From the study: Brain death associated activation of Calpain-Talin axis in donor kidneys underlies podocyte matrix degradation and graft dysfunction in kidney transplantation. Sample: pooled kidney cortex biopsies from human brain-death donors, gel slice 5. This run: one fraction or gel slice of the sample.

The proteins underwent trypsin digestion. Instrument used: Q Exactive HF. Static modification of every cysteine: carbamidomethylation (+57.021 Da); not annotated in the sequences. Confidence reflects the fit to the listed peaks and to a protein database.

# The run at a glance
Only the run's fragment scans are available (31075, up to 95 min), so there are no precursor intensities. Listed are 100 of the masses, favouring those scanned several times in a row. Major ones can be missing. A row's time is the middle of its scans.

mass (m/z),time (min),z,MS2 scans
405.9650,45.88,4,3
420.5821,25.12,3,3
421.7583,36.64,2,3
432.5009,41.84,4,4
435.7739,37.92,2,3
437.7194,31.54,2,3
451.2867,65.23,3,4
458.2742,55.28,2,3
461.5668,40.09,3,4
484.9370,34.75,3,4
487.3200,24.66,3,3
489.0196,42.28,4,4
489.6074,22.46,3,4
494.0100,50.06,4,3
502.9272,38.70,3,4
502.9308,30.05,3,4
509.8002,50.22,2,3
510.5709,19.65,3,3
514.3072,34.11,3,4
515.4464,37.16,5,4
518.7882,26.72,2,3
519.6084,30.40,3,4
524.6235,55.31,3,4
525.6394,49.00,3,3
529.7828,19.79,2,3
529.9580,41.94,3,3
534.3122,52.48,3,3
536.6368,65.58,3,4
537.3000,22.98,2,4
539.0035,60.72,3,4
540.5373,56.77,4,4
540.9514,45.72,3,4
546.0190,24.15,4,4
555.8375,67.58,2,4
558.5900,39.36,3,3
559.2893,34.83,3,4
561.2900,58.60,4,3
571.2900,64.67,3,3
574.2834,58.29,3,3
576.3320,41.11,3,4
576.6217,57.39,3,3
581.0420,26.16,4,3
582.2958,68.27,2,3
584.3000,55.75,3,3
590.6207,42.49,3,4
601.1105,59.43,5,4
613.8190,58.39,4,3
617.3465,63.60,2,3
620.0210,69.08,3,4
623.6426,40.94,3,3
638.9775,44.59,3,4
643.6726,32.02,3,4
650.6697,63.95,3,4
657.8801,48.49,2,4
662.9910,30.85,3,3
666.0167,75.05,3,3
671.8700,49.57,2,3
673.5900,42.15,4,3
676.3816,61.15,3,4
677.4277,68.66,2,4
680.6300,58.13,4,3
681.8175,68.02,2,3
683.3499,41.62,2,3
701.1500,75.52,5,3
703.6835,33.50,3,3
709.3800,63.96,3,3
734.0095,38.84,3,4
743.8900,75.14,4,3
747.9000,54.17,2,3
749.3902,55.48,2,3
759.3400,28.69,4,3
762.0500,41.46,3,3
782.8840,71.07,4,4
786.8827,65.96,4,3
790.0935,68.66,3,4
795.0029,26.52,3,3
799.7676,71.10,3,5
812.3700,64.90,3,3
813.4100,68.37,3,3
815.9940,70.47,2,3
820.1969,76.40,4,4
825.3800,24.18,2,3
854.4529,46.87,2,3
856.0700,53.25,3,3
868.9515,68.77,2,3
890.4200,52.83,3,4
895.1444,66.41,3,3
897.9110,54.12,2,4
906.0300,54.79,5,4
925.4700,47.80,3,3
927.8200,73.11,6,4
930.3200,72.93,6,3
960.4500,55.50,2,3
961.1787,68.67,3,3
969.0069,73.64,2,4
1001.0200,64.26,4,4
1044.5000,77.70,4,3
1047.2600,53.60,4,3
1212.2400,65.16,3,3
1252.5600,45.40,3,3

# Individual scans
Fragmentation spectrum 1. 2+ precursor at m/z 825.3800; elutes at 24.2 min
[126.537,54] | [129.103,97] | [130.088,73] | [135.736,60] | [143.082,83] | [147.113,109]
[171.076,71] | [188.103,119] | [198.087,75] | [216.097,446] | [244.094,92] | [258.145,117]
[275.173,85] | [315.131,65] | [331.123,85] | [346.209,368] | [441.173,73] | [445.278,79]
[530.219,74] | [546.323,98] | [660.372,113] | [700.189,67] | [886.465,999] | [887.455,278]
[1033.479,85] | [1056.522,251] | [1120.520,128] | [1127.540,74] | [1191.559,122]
Explained peaks:
| m/z | ion |
|---|---|
| 886.47 | y8 |
| 216.10 | b2 |
| 346.21 | y3 |
| 1056.52 | y10-CH4SO |
| 1120.52 | y10 |
| 1191.56 | y11 |
| 188.10 | a2 |
| 258.15 | y2-NH3 |
| 660.37 | y6 |
| 147.11 | y1 |
| 546.32 | y5 |
| 129.10 | y1-H2O |
| 244.09 | int. DQ |
| 331.12 | b3 |
| 1033.48 | y9 |
| 275.17 | y2 |
| 445.28 | y4 |
| 198.09 | b2-H2O |
| 530.22 | b5 |
| 130.09 | y1-NH3 |
| 441.17 | b4-H2O |
| 315.13 | int. DQA |
Interpretation: NTDQASM(ox)PENTVAQK
How sure: fairly high

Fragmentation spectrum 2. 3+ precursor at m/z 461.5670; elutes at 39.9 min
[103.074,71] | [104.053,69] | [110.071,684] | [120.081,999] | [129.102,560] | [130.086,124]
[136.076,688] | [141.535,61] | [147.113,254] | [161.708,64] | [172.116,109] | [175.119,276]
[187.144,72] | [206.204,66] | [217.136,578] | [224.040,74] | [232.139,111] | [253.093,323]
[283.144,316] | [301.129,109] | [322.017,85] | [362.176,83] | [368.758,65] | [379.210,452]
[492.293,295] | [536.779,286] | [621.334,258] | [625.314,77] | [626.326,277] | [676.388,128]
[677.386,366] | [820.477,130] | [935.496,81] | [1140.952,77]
Explained peaks:
| m/z | ion |
|---|---|
| 120.08 | F immonium |
| 136.08 | Y immonium |
| 110.07 | H immonium |
| 379.21 | y3 |
| 253.09 | int. HD |
| 283.14 | a2 |
| 492.29 | y4 |
| 536.78 | y9++ |
| 175.12 | y1 |
| 621.33 | y5 |
| 820.48 | y7 |
| 232.14 | y2 |
| 301.13 | int. YH |
| 935.50 | y8 |
Interpretation: FYHDAKEIFGR
How sure: high

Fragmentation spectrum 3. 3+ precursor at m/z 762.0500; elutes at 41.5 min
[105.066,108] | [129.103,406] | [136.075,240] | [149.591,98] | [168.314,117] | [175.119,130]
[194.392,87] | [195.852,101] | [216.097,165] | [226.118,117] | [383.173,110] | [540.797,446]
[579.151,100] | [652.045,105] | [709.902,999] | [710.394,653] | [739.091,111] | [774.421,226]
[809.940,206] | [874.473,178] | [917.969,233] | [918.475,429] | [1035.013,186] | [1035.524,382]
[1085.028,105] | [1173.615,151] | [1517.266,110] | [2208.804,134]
Explained peaks:
| m/z | ion |
|---|---|
| 709.90 | y14++ |
| 540.80 | y11++ |
| 918.48 | y18++ 13C |
| 917.97 | y18++ |
| 774.42 | y15++ |
| 809.94 | y16++ |
| 1035.01 | y20++ |
| 874.47 | y17++ |
| 216.10 | b2 |
| 175.12 | y1 |
| 226.12 | int. PQ |
Interpretation: SQSFSEAEPQLPPAPVRGGSSR
How sure: fairly high

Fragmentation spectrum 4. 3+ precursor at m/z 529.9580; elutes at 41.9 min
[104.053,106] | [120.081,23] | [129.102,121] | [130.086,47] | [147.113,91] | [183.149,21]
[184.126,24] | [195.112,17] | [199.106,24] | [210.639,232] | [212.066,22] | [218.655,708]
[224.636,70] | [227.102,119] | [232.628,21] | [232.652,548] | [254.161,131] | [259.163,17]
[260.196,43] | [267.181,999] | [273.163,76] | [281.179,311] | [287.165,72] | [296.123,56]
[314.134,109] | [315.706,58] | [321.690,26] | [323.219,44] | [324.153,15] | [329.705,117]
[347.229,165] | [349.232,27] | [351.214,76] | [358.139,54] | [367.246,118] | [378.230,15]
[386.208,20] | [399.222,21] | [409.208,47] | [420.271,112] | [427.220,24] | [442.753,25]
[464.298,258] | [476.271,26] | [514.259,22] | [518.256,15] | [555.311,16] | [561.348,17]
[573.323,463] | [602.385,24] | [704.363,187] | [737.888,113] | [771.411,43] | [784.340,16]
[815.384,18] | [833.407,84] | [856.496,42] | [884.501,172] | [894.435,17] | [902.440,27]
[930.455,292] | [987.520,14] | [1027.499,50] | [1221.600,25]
Explained peaks:
| m/z | ion |
|---|---|
| 232.65 | b4++ |
| 573.32 | y5 |
| 281.18 | b5++ |
| 930.46 | y8 |
| 464.30 | b4 |
| 704.36 | y6 |
| 884.50 | b8 |
| 347.23 | y3 |
| 254.16 | int. PR |
| 129.10 | y1-H2O |
| 227.10 | int. PE |
| 367.25 | b3 |
| 329.71 | b6++ |
| 737.89 | y13++ |
| 314.13 | int. PES |
| 104.05 | M immonium |
| 147.11 | y1 |
| 833.41 | y7 |
| 351.21 | int. PRP |
| 287.17 | y5++ |
| 296.12 | int. PES-H2O |
| 130.09 | y1-NH3 |
| 260.20 | y2 |
| 349.23 | b3-H2O |
| 476.27 | y4 |
| 442.75 | b8++ |
| 199.11 | int. PE-CO |
| 427.22 | int. PESL |
| 184.13 | b3++ |
| 514.26 | y9++ |
| 183.15 | a2 |
| 561.35 | b5 |
| 195.11 | int. PP |
| 555.31 | y5-H2O |
| 518.26 | int. PPPPE |
| 324.15 | int. PPE |
| 378.23 | b7++ |
Interpretation: LPRPPPPEMPESLK
How sure: high

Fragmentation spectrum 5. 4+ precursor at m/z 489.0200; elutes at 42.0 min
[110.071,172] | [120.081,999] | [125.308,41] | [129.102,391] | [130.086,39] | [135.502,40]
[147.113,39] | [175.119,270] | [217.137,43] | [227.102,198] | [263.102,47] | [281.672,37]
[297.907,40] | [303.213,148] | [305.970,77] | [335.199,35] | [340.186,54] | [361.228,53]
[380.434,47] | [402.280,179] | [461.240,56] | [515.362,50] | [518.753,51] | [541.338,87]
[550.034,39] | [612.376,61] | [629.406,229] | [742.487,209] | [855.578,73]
Explained peaks:
| m/z | ion |
|---|---|
| 120.08 | F immonium |
| 175.12 | y1 |
| 629.41 | y5 |
| 742.49 | y6 |
| 227.10 | int. PE |
| 402.28 | y3 |
| 110.07 | H immonium |
| 303.21 | y2 |
| 541.34 | y9++ |
| 855.58 | y7 |
| 612.38 | y5-NH3 |
| 340.19 | int. PEI |
| 361.23 | y9+++ |
| 515.36 | y4 |
| 263.10 | b2 |
Interpretation: FDEHQSKPEILNLVKR
How sure: high

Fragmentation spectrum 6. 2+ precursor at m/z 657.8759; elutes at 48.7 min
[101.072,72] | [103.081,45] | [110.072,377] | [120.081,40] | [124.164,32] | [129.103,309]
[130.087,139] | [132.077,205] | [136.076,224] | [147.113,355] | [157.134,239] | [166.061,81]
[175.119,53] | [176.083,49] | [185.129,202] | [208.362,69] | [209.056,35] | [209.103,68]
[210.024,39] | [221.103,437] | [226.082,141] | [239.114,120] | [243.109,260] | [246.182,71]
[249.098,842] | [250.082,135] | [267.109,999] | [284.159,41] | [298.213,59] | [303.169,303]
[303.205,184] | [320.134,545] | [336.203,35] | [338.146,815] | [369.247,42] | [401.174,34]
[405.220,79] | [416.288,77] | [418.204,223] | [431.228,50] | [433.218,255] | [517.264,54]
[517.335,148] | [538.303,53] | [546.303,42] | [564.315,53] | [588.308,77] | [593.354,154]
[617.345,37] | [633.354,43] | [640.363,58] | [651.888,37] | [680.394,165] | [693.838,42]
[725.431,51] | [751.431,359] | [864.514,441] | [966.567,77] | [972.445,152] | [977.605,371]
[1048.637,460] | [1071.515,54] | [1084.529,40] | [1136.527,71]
Explained peaks:
| m/z | ion |
|---|---|
| 267.11 | b2 |
| 249.10 | b2-H2O |
| 338.15 | b3 |
| 320.13 | b3-H2O |
| 1048.64 | y10 |
| 864.51 | y8 |
| 110.07 | H immonium |
| 977.61 | y9 |
| 751.43 | y7 |
| 147.11 | y1 |
| 129.10 | y1-H2O |
| 433.22 | b4-H2O |
| 157.13 | int. AL-CO |
| 136.08 | Y immonium |
| 185.13 | int. AL |
| 303.21 | y3 |
| 680.39 | y6 |
| 593.35 | y11++ |
| 517.34 | y5 |
| 130.09 | y1-NH3 |
| 239.11 | a2 |
| 416.29 | y4 |
| 246.18 | y2 |
| 209.10 | int. HA |
| 298.21 | int. ALL |
| 564.32 | b5 |
| 546.30 | b5-H2O |
| 369.25 | int. ALLA |
| 617.35 | b6-H2O |
Interpretation: EHALLAYTLGVK
How sure: high

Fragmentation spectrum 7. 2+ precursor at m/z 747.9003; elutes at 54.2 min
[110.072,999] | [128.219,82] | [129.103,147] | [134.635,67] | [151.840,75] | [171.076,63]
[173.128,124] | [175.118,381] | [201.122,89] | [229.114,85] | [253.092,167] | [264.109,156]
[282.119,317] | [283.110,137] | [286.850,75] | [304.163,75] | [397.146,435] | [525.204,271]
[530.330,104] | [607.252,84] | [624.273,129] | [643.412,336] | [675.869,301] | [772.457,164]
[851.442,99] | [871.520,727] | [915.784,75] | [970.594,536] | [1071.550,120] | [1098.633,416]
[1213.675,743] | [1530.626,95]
Explained peaks:
| m/z | ion |
|---|---|
| 110.07 | H immonium |
| 1213.68 | y10 |
| 871.52 | y7 |
| 970.59 | y8 |
| 397.15 | b4 |
| 175.12 | y1 |
| 643.41 | y5 |
| 282.12 | b3 |
| 675.87 | y11++ |
| 525.20 | b5 |
| 253.09 | int. HD |
| 772.46 | y6 |
| 264.11 | b3-H2O |
| 624.27 | b6 |
| 530.33 | y4 |
| 607.25 | b6-NH3 |
| 304.16 | y2 |
Interpretation: SGHDQVVELLLER
How sure: high

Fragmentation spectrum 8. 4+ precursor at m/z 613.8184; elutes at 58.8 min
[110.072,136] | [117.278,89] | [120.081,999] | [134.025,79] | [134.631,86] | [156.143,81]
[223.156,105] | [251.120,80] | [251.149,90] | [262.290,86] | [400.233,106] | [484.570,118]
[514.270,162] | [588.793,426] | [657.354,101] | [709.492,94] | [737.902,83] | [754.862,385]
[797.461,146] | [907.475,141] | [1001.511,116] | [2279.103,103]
Explained peaks:
| m/z | ion |
|---|---|
| 120.08 | F immonium |
| 588.79 | b11++ |
| 754.86 | b14++ |
| 514.27 | y4 |
| 797.46 | y7 |
| 907.48 | b8 |
| 110.07 | H immonium |
| 484.57 | b13+++ |
| 400.23 | y3 |
| 223.16 | a2 |
| 251.15 | b2 |
Interpretation: HLISTHFAPGDFQGFALVNPQR
How sure: fairly high

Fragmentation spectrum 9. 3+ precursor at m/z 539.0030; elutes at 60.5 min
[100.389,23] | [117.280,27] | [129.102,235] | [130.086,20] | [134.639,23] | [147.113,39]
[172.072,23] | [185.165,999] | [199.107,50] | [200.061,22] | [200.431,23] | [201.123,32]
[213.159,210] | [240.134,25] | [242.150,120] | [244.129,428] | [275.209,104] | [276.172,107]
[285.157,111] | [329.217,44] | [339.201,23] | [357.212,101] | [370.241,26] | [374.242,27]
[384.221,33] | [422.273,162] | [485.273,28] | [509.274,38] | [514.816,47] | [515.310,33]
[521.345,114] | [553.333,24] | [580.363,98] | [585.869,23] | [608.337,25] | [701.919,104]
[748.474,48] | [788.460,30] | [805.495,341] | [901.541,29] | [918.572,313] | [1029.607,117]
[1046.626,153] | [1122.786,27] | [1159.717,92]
Explained peaks:
| m/z | ion |
|---|---|
| 185.17 | a2 |
| 244.13 | int. SGV |
| 805.50 | y7 |
| 918.57 | y8 |
| 129.10 | y1-H2O |
| 213.16 | b2 |
| 422.27 | y3 |
| 1046.63 | y9 |
| 242.15 | int. LQ |
| 1029.61 | y9-NH3 |
| 521.35 | y4 |
| 285.16 | int. LGN |
| 276.17 | int. FK |
| 275.21 | y2 |
| 701.92 | y13++ |
| 357.21 | b4 |
| 580.36 | y10++ |
| 1159.72 | y10 |
| 748.47 | y6 |
| 329.22 | a4 |
| 147.11 | y1 |
| 384.22 | int. GNIV |
| 515.31 | y9-NH3++ |
| 201.12 | int. IS |
| 788.46 | y7-NH3 |
| 901.54 | y8-NH3 |
| 172.07 | int. GN |
| 339.20 | b4-H2O |
| 130.09 | y1-NH3 |
Interpretation: VISGVLQLGNIVFKK
How sure: high

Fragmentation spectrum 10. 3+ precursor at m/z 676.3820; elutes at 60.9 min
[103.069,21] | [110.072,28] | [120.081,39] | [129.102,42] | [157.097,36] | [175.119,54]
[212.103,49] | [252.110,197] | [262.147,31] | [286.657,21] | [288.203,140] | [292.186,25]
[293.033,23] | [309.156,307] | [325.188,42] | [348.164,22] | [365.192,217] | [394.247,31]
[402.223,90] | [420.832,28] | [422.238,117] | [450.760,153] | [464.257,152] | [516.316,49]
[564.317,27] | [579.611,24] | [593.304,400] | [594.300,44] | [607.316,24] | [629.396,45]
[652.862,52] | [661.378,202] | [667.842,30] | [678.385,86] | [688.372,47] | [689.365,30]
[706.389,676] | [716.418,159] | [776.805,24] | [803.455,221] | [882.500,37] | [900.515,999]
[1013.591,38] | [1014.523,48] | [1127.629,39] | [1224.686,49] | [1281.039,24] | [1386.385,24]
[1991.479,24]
Explained peaks:
| m/z | ion |
|---|---|
| 900.52 | y8 |
| 706.39 | b6 |
| 593.30 | b5 |
| 309.16 | int. PPN |
| 803.46 | b7 |
| 365.19 | b3 |
| 661.38 | y12++ |
| 252.11 | b2 |
| 716.42 | y6 |
| 450.76 | y8++ |
| 464.26 | b4 |
| 288.20 | y2 |
| 422.24 | int. IPPN |
| 402.22 | b7++ |
| 175.12 | y1 |
| 652.86 | y12-NH3++ |
| 212.10 | int. PN |
| 516.32 | y4 |
| 1224.69 | b11 |
| 1014.52 | b9 |
| 688.37 | b6-H2O |
| 629.40 | y5 |
| 325.19 | int. PNL |
| 1127.63 | b10 |
| 1013.59 | y9 |
| 882.50 | b8-H2O |
| 689.37 | b6-NH3 |
| 110.07 | H immonium |
| 564.32 | b10++ |
| 348.16 | b3-NH3 |
Interpretation: NHLVEIPPNLPSSLVELR
How sure: high

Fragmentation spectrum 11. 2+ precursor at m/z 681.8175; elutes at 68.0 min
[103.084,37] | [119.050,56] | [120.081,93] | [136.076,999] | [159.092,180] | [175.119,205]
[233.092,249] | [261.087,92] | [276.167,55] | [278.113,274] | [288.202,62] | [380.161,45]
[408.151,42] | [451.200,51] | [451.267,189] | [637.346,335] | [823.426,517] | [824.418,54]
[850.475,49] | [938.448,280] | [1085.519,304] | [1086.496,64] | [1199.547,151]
Explained peaks:
| m/z | ion |
|---|---|
| 136.08 | Y immonium |
| 823.43 | y5 |
| 637.35 | y4 |
| 1085.52 | y7 |
| 938.45 | y6 |
| 278.11 | b2 |
| 175.12 | y1 |
| 451.27 | y3 |
| 159.09 | W immonium |
| 120.08 | F immonium |
| 261.09 | b2-NH3 |
| 288.20 | y2 |
| 408.15 | b3-NH3 |
Interpretation: YNFDWWYLR
How sure: high

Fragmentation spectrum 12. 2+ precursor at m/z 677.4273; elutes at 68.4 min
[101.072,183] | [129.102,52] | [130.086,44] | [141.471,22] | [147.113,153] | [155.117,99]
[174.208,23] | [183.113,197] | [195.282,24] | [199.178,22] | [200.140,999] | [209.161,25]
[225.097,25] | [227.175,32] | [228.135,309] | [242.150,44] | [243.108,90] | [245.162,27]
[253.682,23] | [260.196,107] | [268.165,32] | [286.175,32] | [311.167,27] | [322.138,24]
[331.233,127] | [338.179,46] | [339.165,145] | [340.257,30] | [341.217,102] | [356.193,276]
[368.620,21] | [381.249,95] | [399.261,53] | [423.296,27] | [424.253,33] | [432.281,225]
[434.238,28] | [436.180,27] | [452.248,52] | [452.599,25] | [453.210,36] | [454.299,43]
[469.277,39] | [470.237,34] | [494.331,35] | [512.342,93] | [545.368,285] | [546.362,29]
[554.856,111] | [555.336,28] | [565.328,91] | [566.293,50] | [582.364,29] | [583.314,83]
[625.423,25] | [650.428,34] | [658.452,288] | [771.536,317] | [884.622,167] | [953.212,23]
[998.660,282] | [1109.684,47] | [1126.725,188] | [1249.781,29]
Explained peaks:
| m/z | ion |
|---|---|
| 200.14 | a2 |
| 771.54 | y7 |
| 228.14 | b2 |
| 658.45 | y6 |
| 545.37 | y5 |
| 998.66 | y9 |
| 356.19 | b3 |
| 432.28 | y4 |
| 1126.73 | y10 |
| 101.07 | Q immonium |
| 884.62 | y8 |
| 147.11 | y1 |
| 339.17 | b3-NH3 |
| 331.23 | y3 |
| 554.86 | y10-H2O++ |
| 260.20 | y2 |
| 341.22 | int. NLL |
| 243.11 | int. QN |
| 583.31 | b5 |
| 399.26 | int. ILTA |
| 129.10 | y1-H2O |
| 566.29 | b5-NH3 |
| 1109.68 | y10-NH3 |
| 338.18 | b3-H2O |
| 130.09 | y1-NH3 |
| 242.15 | int. LQ |
| 469.28 | int. LQNL |
| 453.21 | b4-NH3 |
| 470.24 | b4 |
| 286.18 | int. LTA |
| 268.17 | int. LTA-H2O |
| 227.18 | int. LL |
Interpretation: NLQNLLILTAIK
How sure: high

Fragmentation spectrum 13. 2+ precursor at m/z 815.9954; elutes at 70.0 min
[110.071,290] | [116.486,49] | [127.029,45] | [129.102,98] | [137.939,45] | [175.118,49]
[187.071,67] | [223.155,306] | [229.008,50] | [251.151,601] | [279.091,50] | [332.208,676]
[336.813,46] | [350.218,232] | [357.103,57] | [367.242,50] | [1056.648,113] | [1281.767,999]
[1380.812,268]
Explained peaks:
| m/z | ion |
|---|---|
| 1281.77 | y12 |
| 332.21 | b3-H2O |
| 251.15 | b2 |
| 223.16 | a2 |
| 110.07 | H immonium |
| 1380.81 | y13 |
| 350.22 | b3 |
| 1056.65 | y9 |
| 175.12 | y1 |
Interpretation: HLVPGAPFLLQALVR
How sure: fairly high

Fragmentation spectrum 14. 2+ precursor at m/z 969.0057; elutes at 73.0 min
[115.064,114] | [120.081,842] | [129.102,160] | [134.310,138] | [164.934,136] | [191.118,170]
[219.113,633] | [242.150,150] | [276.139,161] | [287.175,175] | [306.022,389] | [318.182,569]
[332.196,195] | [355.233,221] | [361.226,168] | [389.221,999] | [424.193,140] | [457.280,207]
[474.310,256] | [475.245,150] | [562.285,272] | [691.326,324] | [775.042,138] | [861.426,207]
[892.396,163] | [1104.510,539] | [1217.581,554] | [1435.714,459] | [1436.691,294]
Explained peaks:
| m/z | ion |
|---|---|
| 389.22 | b4 |
| 120.08 | F immonium |
| 219.11 | b2 |
| 318.18 | int. GIF |
| 1217.58 | y12 |
| 1104.51 | y11 |
| 1435.71 | y14 |
| 691.33 | y7 |
| 562.29 | y6 |
| 355.23 | int. ALGI |
| 861.43 | y9 |
| 332.20 | b3 |
| 191.12 | a2 |
| 361.23 | a4 |
| 129.10 | y1-H2O |
| 475.25 | y5 |
| 242.15 | int. ALG |
Interpretation: FALGIFAINEAVESGDVGK
How sure: high

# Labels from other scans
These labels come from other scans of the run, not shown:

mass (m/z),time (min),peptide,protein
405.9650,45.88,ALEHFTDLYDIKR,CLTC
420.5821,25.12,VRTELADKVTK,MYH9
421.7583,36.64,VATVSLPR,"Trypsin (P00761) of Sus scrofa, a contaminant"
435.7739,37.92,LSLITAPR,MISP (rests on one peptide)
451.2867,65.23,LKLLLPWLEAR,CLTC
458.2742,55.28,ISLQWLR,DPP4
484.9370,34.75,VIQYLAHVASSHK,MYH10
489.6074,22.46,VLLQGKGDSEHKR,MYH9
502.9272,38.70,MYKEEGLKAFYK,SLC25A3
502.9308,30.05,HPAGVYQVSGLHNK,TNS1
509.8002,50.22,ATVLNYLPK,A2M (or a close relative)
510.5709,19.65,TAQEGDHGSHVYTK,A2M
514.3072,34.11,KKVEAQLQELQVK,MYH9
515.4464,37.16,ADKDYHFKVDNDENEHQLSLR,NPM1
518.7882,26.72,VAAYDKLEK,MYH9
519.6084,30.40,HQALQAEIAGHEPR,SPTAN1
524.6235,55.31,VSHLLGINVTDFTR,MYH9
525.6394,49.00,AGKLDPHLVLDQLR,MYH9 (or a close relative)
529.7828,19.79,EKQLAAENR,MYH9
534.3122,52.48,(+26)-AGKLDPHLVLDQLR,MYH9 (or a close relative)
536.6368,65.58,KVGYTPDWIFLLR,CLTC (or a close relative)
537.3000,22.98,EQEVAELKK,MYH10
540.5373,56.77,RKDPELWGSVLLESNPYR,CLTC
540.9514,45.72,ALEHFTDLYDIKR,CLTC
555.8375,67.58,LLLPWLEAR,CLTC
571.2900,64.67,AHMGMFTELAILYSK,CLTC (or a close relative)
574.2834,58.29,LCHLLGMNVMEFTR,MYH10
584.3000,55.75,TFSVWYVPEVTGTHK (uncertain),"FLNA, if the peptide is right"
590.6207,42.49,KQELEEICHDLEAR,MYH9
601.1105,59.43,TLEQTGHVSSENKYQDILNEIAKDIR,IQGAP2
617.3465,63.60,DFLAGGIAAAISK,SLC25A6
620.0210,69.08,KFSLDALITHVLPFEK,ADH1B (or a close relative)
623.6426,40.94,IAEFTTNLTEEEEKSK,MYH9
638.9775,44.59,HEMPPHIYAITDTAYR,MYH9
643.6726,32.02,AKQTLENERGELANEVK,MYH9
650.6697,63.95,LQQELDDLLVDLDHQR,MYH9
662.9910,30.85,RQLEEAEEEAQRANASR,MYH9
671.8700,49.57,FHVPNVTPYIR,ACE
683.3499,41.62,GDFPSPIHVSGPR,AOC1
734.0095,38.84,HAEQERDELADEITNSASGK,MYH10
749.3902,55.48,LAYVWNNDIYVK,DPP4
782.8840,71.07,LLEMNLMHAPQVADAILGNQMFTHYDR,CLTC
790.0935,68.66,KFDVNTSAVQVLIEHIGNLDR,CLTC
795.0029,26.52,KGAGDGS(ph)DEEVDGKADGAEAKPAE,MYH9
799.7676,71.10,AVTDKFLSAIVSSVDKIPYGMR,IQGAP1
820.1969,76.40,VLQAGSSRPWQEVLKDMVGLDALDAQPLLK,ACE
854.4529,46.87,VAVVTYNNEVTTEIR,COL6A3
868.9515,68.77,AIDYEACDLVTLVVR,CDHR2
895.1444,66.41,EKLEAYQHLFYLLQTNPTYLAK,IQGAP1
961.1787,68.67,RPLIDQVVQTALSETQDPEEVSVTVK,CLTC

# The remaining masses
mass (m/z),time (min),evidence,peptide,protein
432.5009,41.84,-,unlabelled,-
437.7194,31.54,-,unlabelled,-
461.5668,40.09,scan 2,FYHDAKEIFGR,SPTBN1
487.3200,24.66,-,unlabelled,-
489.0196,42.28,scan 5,FDEHQSKPEILNLVKR,COL6A3
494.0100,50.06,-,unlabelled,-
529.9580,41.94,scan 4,LPRPPPPEMPESLK,SLC25A3
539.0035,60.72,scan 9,VISGVLQLGNIVFKK,MYH9
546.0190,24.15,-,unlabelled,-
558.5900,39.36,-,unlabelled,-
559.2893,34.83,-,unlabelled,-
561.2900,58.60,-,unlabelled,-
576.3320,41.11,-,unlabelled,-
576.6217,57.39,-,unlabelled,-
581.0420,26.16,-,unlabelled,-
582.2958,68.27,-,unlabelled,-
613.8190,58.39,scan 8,HLISTHFAPGDFQGFALVNPQR,HSPG2
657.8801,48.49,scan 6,EHALLAYTLGVK,EEF1A1 (or a close relative)
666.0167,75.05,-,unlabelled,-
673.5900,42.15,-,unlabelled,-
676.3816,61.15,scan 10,NHLVEIPPNLPSSLVELR,BGN
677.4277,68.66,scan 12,NLQNLLILTAIK,CLTC (or a close relative)
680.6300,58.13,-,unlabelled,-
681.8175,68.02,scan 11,YNFDWWYLR,ACE
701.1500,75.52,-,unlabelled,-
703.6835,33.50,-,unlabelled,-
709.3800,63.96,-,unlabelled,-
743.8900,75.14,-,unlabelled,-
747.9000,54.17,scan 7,SGHDQVVELLLER,ANK2
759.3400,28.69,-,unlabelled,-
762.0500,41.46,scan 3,SQSFSEAEPQLPPAPVRGGSSR,TNS1
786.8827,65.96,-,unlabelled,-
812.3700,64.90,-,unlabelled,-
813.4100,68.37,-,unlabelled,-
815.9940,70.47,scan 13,HLVPGAPFLLQALVR,C4A (or a close relative)
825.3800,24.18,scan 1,NTDQASM(ox)PENTVAQK,MYH10
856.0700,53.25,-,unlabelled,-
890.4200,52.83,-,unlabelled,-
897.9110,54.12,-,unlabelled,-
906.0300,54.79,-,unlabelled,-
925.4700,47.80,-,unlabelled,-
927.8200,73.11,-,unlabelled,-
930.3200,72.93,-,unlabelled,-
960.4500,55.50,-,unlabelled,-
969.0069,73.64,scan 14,FALGIFAINEAVESGDVGK,IQGAP1
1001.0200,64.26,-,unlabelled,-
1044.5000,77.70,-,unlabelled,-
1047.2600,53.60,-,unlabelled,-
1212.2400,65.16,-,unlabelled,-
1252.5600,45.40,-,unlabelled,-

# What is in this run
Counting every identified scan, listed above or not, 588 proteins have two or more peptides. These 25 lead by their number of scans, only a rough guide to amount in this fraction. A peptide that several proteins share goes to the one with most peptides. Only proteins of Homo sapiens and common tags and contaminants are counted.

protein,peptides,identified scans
"Myosin-9 (MYH9, P35579)",234,559
"Clathrin heavy chain 1 (CLTC, Q00610)",111,289
"Myosin-10 (MYH10, P35580)",114,168
"Ras GTPase-activating-like protein IQGAP1 (IQGAP1, P46940)",104,164
"Collagen alpha-3(VI) chain (COL6A3, P12111)",107,162
"Talin-1 (TLN1, Q9Y490)",110,136
"Spectrin beta chain, non-erythrocytic 1 (SPTBN1, Q01082)",94,130
"Myosin-11 (MYH11, P35749)",91,130
"Ras GTPase-activating-like protein IQGAP2 (IQGAP2, Q13576)",93,120
"Filamin-A (FLNA, P21333)",88,111
"Cytoplasmic dynein 1 heavy chain 1 (DYNC1H1, Q14204)",91,101
"Collagen alpha-1(XIV) chain (COL14A1, Q05707)",56,89
"Spectrin alpha chain, non-erythrocytic 1 (SPTAN1, Q13813)",76,88
"Plectin (PLEC, Q15149)",78,81
"Periplakin (PPL, O60437)",72,79
"Tensin-1 (TNS1, Q9HBL0)",62,79
"Bifunctional glutamate/proline--tRNA ligase (EPRS1, P07814)",65,76
"Sodium/potassium-transporting ATPase subunit alpha-1 (ATP1A1, P05023)",46,74
"NAD(P) transhydrogenase, mitochondrial (NNT, Q13423)",53,69
"Alpha-2-macroglobulin (A2M, P01023)",50,69
"Eukaryotic translation initiation factor 3 subunit A (EIF3A, Q14152)",57,67
"Basement membrane-specific heparan sulfate proteoglycan core protein (HSPG2, P98160)",56,67
"Eukaryotic translation initiation factor 4 gamma 1 (EIF4G1, Q04637)",45,67
"von Willebrand factor A domain-containing protein 8 (VWA8, A3KMH1)",58,63
"Ankyrin-3 (ANK3, Q12955)",53,62